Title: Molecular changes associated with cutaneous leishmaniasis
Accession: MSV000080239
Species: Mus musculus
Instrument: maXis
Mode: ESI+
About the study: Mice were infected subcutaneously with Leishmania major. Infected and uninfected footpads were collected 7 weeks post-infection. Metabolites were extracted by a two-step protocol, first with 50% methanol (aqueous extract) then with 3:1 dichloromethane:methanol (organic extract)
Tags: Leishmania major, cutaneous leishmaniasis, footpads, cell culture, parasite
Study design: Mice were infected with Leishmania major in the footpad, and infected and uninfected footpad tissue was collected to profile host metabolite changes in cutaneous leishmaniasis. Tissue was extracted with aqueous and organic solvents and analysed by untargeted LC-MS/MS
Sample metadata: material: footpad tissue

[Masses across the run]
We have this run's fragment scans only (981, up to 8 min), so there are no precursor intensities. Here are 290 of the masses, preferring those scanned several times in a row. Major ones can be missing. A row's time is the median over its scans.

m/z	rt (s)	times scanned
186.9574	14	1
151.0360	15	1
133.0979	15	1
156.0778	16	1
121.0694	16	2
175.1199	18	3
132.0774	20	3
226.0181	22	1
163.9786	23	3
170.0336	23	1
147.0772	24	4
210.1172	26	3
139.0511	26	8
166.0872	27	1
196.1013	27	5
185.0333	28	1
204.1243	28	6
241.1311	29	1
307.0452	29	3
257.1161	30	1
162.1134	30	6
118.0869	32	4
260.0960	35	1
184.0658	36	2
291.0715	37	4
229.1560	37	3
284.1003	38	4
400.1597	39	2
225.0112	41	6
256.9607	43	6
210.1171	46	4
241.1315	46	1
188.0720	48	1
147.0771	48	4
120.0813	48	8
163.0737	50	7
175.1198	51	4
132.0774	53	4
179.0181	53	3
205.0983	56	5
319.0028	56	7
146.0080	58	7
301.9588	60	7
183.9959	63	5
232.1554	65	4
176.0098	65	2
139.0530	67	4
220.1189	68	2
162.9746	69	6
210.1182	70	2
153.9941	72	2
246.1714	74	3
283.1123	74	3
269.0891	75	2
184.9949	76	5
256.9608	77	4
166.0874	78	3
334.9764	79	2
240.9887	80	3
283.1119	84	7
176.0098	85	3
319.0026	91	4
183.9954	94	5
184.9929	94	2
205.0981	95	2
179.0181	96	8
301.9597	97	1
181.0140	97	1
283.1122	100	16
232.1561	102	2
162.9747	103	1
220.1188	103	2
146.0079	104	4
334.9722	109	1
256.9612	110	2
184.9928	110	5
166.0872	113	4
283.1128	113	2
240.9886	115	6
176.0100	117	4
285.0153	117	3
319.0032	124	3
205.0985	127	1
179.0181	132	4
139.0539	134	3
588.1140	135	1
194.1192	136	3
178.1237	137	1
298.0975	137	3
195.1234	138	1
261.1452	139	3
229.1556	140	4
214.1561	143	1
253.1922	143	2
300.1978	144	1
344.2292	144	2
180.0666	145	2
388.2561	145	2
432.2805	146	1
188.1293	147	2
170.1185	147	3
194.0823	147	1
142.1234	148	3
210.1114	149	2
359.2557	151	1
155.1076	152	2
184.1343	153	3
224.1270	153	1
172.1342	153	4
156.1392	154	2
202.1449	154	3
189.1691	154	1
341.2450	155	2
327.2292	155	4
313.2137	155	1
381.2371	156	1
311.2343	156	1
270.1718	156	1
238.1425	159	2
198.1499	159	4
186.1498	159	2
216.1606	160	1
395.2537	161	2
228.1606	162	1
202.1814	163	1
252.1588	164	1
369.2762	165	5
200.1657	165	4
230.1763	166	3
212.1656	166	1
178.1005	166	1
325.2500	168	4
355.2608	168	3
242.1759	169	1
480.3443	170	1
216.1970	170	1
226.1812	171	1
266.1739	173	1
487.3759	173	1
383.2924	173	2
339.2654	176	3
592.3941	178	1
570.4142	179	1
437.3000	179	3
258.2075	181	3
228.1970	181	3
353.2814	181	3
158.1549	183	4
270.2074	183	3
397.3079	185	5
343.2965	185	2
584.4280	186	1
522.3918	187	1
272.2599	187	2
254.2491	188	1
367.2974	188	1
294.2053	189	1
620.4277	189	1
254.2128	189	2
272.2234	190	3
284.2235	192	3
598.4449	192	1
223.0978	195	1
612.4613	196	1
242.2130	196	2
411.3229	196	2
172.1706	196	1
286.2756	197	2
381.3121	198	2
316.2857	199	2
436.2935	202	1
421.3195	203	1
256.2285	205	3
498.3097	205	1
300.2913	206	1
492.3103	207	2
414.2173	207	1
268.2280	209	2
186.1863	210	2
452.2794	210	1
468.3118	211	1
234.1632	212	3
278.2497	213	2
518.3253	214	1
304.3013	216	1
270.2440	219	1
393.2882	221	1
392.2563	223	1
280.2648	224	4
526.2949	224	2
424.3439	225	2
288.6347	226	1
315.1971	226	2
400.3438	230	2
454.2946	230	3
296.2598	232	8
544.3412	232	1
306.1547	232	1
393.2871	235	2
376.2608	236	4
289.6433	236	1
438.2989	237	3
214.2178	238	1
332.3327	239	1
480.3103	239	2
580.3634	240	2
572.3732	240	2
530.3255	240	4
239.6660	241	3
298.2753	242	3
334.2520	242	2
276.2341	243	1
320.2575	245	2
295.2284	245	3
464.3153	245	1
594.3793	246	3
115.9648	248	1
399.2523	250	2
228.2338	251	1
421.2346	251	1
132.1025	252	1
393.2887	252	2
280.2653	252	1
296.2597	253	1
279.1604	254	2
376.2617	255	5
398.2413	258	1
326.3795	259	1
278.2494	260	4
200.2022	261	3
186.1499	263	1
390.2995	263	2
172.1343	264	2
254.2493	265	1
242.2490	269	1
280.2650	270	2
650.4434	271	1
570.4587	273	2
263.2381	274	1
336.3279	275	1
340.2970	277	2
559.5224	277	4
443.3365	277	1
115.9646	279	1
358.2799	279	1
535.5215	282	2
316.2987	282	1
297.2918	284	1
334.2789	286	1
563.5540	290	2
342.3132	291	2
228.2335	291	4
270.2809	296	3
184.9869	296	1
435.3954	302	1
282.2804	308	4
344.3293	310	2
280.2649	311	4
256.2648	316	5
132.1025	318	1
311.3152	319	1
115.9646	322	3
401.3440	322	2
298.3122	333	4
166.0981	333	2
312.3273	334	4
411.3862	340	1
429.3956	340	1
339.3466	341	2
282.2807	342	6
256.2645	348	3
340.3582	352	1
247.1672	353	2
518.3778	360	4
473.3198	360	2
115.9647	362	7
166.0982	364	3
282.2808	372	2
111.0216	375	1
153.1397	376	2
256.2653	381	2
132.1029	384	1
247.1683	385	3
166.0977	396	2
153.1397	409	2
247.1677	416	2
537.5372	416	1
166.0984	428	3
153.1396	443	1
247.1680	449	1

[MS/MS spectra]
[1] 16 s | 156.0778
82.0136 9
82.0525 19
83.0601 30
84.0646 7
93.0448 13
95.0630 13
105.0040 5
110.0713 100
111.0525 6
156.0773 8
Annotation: The precursor loses CH2O2 (formic acid (or H2O + CO)) to 110.0713. Marker ions: 110.0713 histidine immonium. Level 2: histidine | C6H9N3O2 | [M+H]+ | NC(Cc1cnc[nH]1)C(=O)O. Belongs to Organic acids and derivatives / Carboxylic acids and derivatives.

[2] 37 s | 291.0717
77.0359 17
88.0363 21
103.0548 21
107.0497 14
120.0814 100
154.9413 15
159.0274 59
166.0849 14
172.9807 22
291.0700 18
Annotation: Tentatively Inosine, O=c1nc[nH]c2c1ncn2C1OC(CO)C(O)C1O or a related isomer (C10H12N4O5, [M+Na]+). A better scan would help confirm this.
Candidates for C10H12N4O5 [M+Na]+, with the chance of each: Inosine, O=c1nc[nH]c2c1ncn2C1OC(CO)C(O)C1O: 0.43 | Allopurinol riboside, OCC1OC(n2ncc3c(O)ncnc32)C(O)C1O: 0.04 | something else: 0.53

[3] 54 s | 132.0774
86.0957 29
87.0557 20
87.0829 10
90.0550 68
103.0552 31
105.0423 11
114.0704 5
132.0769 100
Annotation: Assigned ions: 90.0550 C3H8NO2+, 87.0557 C3H7N2O+. Likely Creatine, CN(CC(=O)O)C(=N)N (C4H9N3O2, [M+H]+). Class: Carboxylic acids and derivatives.
Candidates for C4H9N3O2 [M+H]+, with the chance of each: Creatine, CN(CC(=O)O)C(=N)N: 0.85 | 2-carbamimidamidopropanoic acid, CC(NC(=N)N)C(=O)O: 0.03 | something else: 0.12

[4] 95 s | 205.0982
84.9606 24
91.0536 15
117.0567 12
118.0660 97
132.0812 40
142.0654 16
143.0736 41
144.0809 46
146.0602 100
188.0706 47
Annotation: Fragment formulas: 188.0706 C11H10NO2+, 146.0602 C9H8NO+, 144.0809 C10H10N+, 118.0660 C8H8N+. C11H12N2O2, seen as [M+H]+. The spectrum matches Tryptophan, NC(Cc1c[nH]c2ccccc12)C(=O)O (MSI level 2). No standard was run, so an isomer is possible. (Organoheterocyclic compounds > Indoles and derivatives)

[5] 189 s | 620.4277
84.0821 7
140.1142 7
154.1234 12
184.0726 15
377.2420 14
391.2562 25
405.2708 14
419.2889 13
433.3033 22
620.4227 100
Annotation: Assigned product ions: 184.0726 C5H15NO4P+, 154.1234 C9H16NO+, 84.0821 C5H10N+. Fragments are those of a phosphatidylcholine. Mass fits PC 24:1, C32H62NO8P, as [M+H]+. Sum composition; the individual chains are not resolved.

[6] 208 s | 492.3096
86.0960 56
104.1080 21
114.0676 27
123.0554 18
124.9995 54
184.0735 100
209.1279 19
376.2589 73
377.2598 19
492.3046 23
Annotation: Assigned product ions: 376.2589 C19H39NO4P+, 184.0735 C5H15NO4P+, 124.9995 C2H6O4P+, 104.1080 C5H14NO+, 86.0960 C5H12N+. Fragments are those of a lysophosphatidylcholine. Mass fits LPC 16:2, C24H46NO7P, as [M+H]+. The chain is known only by its carbons and double bonds.

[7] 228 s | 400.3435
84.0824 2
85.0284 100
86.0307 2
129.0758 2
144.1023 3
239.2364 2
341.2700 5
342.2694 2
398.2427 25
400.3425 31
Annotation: Assigned product ions: 341.2700 C20H37O4+, 85.0284 C4H5O2+. Level 3: CAR 16:0 | C23H45NO4 | [M+H]+. Branching and the place of the chain on the backbone are not determined.

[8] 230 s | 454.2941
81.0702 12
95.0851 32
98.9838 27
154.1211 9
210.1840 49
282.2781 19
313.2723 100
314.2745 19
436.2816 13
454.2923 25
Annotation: Lipid: LPE 16:0 (C21H44NO7P, [M+H]+). The spectrum gives chain length, not branching or attachment site.

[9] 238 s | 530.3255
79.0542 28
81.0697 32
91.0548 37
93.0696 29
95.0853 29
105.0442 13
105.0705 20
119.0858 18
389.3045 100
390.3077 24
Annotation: Assigned ions: 389.3045 C25H41O3+, 93.0696 C7H9+, 91.0548 C7H7+, 81.0697 C6H9+. LPE 22:4, C27H48NO7P, [M+H]+; lysophosphatidylethanolamine by its class-specific fragments.

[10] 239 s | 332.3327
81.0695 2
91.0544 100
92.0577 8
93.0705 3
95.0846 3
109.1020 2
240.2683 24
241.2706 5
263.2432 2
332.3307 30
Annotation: Assigned product ions: 240.2683 C16H34N+, 91.0544 C7H7+. Benzyl-dimethyl-tetradecylammonium, CCCCCCCCCCCCCC[N+](C)(C)Cc1ccccc1 or a close isomer (C23H42N, [M]+). Class: Benzene and substituted derivatives.

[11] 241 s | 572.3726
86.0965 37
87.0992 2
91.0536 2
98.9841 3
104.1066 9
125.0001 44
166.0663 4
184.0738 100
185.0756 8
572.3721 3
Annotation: Fragments: 125.0001 C2H6O4P+, 104.1066 C5H14NO+, 86.0965 C5H12N+. lysophosphatidylcholine; LPC 22:4; C30H54NO7P; [M+H]+. The chain is known only by its carbons and double bonds.

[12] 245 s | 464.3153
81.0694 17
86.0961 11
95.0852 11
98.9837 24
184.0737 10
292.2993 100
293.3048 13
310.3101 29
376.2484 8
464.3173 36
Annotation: Assigned product ions: 310.3101 C20H40NO+, 292.2993 C20H38N+, 98.9837 H4O4P+, 81.0694 C6H9+. Likely the lipid LPE O-18:2 (C23H46NO6P, [M+H]+).

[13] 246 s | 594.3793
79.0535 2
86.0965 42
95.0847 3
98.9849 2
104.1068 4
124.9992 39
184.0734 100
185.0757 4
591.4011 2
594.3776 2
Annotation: Likely the lipid PC 21:1;O (C29H57NO9P, [M]+). A better scan would help confirm this.

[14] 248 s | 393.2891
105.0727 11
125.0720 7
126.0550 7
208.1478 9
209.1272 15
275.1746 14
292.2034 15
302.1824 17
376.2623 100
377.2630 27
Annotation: [M+NH4]+ of C21H33N3O3; best candidate, uncertain: CC(C)(C)C(=O)Nc1cc(NC(=O)C(C)(C)C)cc(NC(=O)C(C)(C)C)c1. Class: Benzene and substituted derivatives. A better scan would help confirm this.
Candidates for C21H33N3O3 [M+NH4]+, with the chance of each: CC(C)(C)C(=O)Nc1cc(NC(=O)C(C)(C)C)cc(NC(=O)C(C)(C)C)c1: 0.57 | N-[3,5-bis(2-methylbutanoylamino)phenyl]-2-methylbutanamide, CCC(C)C(=O)Nc1cc(NC(=O)C(C)CC)cc(NC(=O)C(C)CC)c1: 0.04 | something else: 0.39

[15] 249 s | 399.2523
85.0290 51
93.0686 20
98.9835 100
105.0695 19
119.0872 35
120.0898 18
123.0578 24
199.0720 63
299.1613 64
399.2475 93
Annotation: Assigned product ions: 299.1613 C12H28O6P+, 199.0720 C6H16O5P+, 119.0872 C9H11+, 98.9835 H4O4P+, 93.0686 C7H9+, 85.0290 C4H5O2+. [M+H]+ of C18H39O7P; best candidate, uncertain: Tri(butoxyethyl)phosphate, CCCCOCCOP(=O)(OCCOCCCC)OCCOCCCC. Class: Organic phosphoric acids and derivatives.
Candidates for C18H39O7P [M+H]+, with the chance of each: Tri(butoxyethyl)phosphate, CCCCOCCOP(=O)(OCCOCCCC)OCCOCCCC: 0.57 | something else: 0.43

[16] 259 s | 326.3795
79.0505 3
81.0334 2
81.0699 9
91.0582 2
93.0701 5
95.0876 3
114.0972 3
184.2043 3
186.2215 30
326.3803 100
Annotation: Tentatively Didecyl-dimethylammonium, CCCCCCCCCC[N+](C)(C)CCCCCCCCCC or a related isomer (C22H48N, [M]+). Class: Organonitrogen compounds.

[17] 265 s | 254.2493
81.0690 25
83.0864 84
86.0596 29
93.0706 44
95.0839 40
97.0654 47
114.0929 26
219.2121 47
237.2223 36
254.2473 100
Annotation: Peaks explained: 219.2121 C16H27+, 83.0864 C6H11+. A weak lead: FA 16:1 amide, C16H31NO, [M+H]+.

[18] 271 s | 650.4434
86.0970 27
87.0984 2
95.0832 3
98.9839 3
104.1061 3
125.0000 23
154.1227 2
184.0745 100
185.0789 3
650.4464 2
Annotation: Fragment formulas: 125.0000 C2H6O4P+, 86.0970 C5H12N+. A weak lead: PC 25:1;O, C33H65NO9P, [M]+.

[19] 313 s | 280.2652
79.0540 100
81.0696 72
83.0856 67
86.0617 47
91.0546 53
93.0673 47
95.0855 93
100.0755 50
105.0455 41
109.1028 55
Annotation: Peaks explained: 95.0855 C7H11+, 81.0696 C6H9+, 79.0540 C6H7+. A weak lead: FA 18:2 amide, C18H33NO, [M+H]+.

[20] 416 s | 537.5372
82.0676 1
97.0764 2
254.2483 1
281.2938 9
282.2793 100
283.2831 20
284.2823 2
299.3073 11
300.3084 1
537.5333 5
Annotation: Fragments: 299.3073 C18H39N2O+, 282.2793 C18H36NO+. Tentatively N-[2-(hexadecanoylamino)ethyl]hexadecanamide, CCCCCCCCCCCCCCCC(=O)NCCNC(=O)CCCCCCCCCCCCCCC or a related isomer (C34H68N2O2, [M+H]+). Class: Fatty Acyls.

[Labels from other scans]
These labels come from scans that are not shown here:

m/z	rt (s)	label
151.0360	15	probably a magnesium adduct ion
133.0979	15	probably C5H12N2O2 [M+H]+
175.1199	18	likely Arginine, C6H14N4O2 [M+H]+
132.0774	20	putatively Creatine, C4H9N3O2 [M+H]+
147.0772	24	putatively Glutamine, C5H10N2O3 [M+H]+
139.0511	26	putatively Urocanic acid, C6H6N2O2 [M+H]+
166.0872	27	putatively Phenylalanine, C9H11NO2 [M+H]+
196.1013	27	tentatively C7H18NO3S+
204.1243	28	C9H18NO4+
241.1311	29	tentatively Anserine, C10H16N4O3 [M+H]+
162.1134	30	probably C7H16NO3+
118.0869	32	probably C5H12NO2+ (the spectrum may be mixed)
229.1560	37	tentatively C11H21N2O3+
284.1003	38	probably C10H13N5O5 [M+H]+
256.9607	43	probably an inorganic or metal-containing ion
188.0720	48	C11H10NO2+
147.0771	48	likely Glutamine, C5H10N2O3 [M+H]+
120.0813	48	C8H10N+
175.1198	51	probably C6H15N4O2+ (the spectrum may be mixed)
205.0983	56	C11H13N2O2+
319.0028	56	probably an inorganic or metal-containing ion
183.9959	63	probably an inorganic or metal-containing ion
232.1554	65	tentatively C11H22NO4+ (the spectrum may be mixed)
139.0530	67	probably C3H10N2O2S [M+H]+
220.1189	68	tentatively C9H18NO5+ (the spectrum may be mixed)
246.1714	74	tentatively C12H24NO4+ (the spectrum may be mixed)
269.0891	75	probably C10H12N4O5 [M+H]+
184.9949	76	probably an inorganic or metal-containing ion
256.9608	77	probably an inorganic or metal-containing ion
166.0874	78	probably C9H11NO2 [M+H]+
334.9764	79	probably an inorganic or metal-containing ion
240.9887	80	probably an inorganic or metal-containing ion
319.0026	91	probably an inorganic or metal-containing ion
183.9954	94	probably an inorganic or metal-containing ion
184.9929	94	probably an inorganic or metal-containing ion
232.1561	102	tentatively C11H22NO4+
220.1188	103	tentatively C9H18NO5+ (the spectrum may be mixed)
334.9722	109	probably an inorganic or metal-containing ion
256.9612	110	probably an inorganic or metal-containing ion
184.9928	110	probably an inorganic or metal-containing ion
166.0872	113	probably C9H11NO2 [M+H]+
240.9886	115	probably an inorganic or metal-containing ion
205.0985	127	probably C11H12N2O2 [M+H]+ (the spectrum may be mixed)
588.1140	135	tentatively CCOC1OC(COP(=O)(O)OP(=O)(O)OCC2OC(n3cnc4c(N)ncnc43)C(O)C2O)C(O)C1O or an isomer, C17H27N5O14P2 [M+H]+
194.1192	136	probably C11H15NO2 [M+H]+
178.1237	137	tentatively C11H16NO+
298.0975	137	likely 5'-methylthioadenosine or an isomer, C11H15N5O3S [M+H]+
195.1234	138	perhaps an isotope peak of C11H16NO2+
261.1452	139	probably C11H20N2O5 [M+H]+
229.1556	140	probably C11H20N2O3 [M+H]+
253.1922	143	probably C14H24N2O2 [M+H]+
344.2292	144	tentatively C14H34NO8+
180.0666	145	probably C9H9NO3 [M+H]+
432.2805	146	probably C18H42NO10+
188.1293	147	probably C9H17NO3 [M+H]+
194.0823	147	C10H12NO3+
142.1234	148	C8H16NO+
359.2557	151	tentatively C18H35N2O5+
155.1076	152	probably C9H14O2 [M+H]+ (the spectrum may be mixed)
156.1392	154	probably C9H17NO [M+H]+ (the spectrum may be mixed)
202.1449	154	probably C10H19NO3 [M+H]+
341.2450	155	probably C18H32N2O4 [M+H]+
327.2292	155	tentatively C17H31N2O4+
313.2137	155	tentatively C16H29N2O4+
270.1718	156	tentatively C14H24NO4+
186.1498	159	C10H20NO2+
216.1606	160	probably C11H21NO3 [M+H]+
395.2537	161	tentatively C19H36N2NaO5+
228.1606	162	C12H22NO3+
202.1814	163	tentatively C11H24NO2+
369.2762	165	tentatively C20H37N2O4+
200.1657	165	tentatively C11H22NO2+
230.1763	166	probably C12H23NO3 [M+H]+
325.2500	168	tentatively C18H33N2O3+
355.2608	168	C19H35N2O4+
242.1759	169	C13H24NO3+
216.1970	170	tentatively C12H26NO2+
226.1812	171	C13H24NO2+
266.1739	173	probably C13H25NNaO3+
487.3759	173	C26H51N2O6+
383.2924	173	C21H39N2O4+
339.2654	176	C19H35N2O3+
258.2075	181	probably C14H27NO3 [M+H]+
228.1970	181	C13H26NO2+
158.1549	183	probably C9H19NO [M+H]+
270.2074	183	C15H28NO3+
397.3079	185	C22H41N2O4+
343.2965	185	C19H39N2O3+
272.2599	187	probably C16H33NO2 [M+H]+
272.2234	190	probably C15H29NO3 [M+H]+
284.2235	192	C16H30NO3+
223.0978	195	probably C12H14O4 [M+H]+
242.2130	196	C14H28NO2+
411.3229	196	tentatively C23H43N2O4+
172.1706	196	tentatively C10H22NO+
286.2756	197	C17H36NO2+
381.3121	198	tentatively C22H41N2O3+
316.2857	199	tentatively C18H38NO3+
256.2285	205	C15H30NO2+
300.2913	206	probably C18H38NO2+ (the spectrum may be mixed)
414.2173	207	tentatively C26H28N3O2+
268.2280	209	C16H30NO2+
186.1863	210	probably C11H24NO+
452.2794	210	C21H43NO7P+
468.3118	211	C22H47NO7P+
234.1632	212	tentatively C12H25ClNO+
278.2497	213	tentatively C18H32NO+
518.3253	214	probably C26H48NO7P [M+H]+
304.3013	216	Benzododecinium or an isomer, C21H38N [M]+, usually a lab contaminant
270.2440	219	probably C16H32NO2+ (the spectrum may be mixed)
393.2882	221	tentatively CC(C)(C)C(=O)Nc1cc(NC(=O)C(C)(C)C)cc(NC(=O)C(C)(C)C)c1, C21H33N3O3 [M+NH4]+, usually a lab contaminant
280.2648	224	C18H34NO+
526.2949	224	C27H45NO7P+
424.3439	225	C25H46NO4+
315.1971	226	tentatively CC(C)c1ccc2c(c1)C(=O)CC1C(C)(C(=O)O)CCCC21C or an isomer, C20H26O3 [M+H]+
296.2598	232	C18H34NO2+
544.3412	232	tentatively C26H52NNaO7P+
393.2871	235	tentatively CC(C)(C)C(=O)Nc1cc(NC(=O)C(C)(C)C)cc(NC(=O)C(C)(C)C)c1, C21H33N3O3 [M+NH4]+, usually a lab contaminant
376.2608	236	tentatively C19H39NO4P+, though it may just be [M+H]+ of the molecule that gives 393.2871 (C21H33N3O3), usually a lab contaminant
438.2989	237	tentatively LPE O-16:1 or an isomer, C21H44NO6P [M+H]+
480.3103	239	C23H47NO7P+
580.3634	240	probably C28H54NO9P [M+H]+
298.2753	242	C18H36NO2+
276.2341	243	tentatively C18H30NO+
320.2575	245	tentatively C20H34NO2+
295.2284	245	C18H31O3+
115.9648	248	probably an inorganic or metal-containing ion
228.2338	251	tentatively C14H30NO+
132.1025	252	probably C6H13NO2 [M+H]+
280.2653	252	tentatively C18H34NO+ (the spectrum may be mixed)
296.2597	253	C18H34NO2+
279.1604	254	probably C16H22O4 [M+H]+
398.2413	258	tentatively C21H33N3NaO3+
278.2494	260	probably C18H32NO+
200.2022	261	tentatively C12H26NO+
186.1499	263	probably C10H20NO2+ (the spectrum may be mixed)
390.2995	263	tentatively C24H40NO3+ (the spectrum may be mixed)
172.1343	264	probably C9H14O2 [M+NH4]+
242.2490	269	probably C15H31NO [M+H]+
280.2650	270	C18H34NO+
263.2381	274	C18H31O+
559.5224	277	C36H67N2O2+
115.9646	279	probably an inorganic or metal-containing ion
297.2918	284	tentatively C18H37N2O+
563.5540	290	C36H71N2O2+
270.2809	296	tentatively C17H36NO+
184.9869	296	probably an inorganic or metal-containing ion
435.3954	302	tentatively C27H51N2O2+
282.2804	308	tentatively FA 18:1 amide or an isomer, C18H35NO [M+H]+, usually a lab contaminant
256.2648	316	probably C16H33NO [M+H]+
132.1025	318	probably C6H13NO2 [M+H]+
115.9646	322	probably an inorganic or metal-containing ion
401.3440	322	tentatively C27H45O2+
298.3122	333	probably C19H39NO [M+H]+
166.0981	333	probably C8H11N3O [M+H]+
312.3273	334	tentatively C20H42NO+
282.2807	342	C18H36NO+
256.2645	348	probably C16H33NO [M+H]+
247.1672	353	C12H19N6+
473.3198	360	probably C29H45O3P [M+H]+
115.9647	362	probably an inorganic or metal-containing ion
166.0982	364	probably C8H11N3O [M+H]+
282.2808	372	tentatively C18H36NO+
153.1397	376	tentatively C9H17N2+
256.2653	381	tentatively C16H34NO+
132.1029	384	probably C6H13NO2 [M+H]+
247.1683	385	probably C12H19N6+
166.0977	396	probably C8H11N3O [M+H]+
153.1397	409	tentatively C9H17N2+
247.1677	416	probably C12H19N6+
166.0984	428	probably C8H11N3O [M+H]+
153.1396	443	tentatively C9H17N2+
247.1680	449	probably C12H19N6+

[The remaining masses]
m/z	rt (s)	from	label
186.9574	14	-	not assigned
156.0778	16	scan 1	putatively histidine, C6H9N3O2 [M+H]+
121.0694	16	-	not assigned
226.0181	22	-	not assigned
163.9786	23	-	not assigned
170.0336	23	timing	probably [M+K]+ of the molecule that gives 132.0774 (putatively Creatine)
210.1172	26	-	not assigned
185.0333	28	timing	probably [M+K]+ of the molecule that gives 147.0772 (putatively Glutamine)
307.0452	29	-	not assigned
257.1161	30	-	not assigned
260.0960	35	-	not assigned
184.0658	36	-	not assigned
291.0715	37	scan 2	tentatively Inosine or an isomer, C10H12N4O5 [M+Na]+
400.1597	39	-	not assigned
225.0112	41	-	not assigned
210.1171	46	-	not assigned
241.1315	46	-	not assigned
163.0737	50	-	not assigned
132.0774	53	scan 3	likely Creatine, C4H9N3O2 [M+H]+
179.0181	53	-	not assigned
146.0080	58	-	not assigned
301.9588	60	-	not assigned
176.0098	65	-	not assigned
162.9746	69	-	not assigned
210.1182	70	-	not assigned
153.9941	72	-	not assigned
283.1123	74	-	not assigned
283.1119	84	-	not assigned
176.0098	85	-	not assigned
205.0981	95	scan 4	putatively Tryptophan, C11H12N2O2 [M+H]+
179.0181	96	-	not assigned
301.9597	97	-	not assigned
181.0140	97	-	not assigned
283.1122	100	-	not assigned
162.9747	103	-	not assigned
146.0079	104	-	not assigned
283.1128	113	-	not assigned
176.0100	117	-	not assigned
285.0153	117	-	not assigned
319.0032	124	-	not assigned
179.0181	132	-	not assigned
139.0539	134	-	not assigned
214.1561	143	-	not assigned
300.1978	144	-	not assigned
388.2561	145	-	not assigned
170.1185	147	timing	probably [M+H-H2O]+ of the molecule that gives 188.1293 (C9H17NO3)
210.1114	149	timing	probably [M+Na]+ of the molecule that gives 188.1293 (C9H17NO3)
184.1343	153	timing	probably [M+H-H2O]+ of the molecule that gives 202.1449 (C10H19NO3)
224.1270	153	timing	probably [M+Na]+ of the molecule that gives 202.1449 (C10H19NO3)
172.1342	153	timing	probably [M+NH4]+ of the molecule that gives 155.1076 (C9H14O2)
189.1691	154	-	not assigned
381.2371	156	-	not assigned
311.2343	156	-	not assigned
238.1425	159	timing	probably [M+Na]+ of the molecule that gives 216.1606 (C11H21NO3)
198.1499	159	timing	probably [M+H-H2O]+ of the molecule that gives 216.1606 (C11H21NO3)
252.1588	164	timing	probably [M+Na]+ of the molecule that gives 230.1763 (C12H23NO3)
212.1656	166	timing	probably [M+H-H2O]+ of the molecule that gives 230.1763 (C12H23NO3)
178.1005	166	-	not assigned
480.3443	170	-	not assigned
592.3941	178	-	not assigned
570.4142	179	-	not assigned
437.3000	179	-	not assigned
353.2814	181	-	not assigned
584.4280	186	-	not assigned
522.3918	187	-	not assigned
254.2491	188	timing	probably [M+H-H2O]+ of the molecule that gives 272.2599 (C16H33NO2)
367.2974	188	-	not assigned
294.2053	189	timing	probably [M+Na]+ of the molecule that gives 272.2234 (C15H29NO3)
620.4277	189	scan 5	PC 24:1, C32H62NO8P [M+H]+
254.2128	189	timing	probably [M+H-H2O]+ of the molecule that gives 272.2234 (C15H29NO3)
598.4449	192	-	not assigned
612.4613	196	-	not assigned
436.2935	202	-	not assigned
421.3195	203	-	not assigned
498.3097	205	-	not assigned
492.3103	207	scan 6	LPC 16:2, C24H46NO7P [M+H]+
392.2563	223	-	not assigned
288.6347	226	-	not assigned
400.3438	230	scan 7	CAR 16:0, C23H45NO4 [M+H]+
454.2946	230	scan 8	LPE 16:0, C21H44NO7P [M+H]+
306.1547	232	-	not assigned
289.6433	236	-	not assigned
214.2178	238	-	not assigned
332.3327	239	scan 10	Benzyl-dimethyl-tetradecylammonium or an isomer, C23H42N [M]+, usually a lab contaminant
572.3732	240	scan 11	LPC 22:4, C30H54NO7P [M+H]+
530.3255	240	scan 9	LPE 22:4, C27H48NO7P [M+H]+
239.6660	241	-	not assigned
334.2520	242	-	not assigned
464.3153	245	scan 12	likely LPE O-18:2, C23H46NO6P [M+H]+
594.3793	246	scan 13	likely PC 21:1;O, C29H57NO9P [M]+
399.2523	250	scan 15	tentatively Tri(butoxyethyl)phosphate, C18H39O7P [M+H]+, usually a lab contaminant
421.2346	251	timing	probably [M+Na]+ of the molecule that gives 399.2523 (tentatively Tri(butoxyethyl)phosphate), usually a lab contaminant
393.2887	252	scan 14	tentatively CC(C)(C)C(=O)Nc1cc(NC(=O)C(C)(C)C)cc(NC(=O)C(C)(C)C)c1, C21H33N3O3 [M+NH4]+, usually a lab contaminant
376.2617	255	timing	probably [M+H]+ of the molecule that gives 393.2887 (C21H33N3O3), usually a lab contaminant
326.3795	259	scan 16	tentatively Didecyl-dimethylammonium or an isomer, C22H48N [M]+, usually a lab contaminant
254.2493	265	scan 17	tentatively FA 16:1 amide, C16H31NO [M+H]+, usually a lab contaminant
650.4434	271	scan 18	tentatively PC 25:1;O, C33H65NO9P [M]+
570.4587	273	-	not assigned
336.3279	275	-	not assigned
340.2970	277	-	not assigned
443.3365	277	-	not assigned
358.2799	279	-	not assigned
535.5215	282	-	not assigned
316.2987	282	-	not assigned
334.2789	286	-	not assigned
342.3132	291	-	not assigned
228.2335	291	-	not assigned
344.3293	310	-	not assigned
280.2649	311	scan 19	tentatively FA 18:2 amide, C18H33NO [M+H]+
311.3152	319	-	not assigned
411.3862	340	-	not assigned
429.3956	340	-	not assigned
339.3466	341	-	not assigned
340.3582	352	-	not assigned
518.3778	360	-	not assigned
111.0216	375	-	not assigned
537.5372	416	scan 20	tentatively N-[2-(hexadecanoylamino)ethyl]hexadecanamide or an isomer, C34H68N2O2 [M+H]+, usually a lab contaminant

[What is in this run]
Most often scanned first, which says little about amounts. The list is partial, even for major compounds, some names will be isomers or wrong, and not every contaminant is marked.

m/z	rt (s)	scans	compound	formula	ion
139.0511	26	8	putatively Urocanic acid	C6H6N2O2	[M+H]+
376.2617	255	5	tentatively CC(C)(C)C(=O)Nc1cc(NC(=O)C(C)(C)C)cc(NC(=O)C(C)(C)C)c1, usually a lab contaminant	C21H33N3O3	probably [M+H]+
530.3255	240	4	LPE 22:4	C27H48NO7P	[M+H]+
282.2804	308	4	tentatively FA 18:1 amide or an isomer, usually a lab contaminant	C18H35NO	[M+H]+
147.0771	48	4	likely Glutamine	C5H10N2O3	[M+H]+
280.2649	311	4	tentatively FA 18:2 amide	C18H33NO	[M+H]+
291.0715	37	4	tentatively Inosine or an isomer	C10H12N4O5	[M+Na]+
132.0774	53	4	likely Creatine	C4H9N3O2	[M+H]+
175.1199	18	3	likely Arginine	C6H14N4O2	[M+H]+
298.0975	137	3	likely 5'-methylthioadenosine or an isomer	C11H15N5O3S	[M+H]+
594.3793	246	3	likely PC 21:1;O	C29H57NO9P	[M]+
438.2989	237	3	tentatively LPE O-16:1 or an isomer	C21H44NO6P	[M+H]+
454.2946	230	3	LPE 16:0	C21H44NO7P	[M+H]+
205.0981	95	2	putatively Tryptophan	C11H12N2O2	[M+H]+
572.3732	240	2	LPC 22:4	C30H54NO7P	[M+H]+
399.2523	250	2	tentatively Tri(butoxyethyl)phosphate, usually a lab contaminant	C18H39O7P	[M+H]+
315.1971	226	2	tentatively CC(C)c1ccc2c(c1)C(=O)CC1C(C)(C(=O)O)CCCC21C or an isomer	C20H26O3	[M+H]+
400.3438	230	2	CAR 16:0	C23H45NO4	[M+H]+
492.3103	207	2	LPC 16:2	C24H46NO7P	[M+H]+
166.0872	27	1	putatively Phenylalanine	C9H11NO2	[M+H]+
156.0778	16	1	putatively histidine	C6H9N3O2	[M+H]+
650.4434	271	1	tentatively PC 25:1;O	C33H65NO9P	[M]+
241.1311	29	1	tentatively Anserine	C10H16N4O3	[M+H]+
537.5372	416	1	tentatively N-[2-(hexadecanoylamino)ethyl]hexadecanamide or an isomer, usually a lab contaminant	C34H68N2O2	[M+H]+
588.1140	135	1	tentatively CCOC1OC(COP(=O)(O)OP(=O)(O)OCC2OC(n3cnc4c(N)ncnc43)C(O)C2O)C(O)C1O or an isomer	C17H27N5O14P2	[M+H]+
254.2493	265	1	tentatively FA 16:1 amide, usually a lab contaminant	C16H31NO	[M+H]+
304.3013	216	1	Benzododecinium or an isomer, usually a lab contaminant	C21H38N	[M]+
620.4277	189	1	PC 24:1	C32H62NO8P	[M+H]+
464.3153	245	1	likely LPE O-18:2	C23H46NO6P	[M+H]+
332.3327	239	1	Benzyl-dimethyl-tetradecylammonium or an isomer, usually a lab contaminant	C23H42N	[M]+
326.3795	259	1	tentatively Didecyl-dimethylammonium or an isomer, usually a lab contaminant	C22H48N	[M]+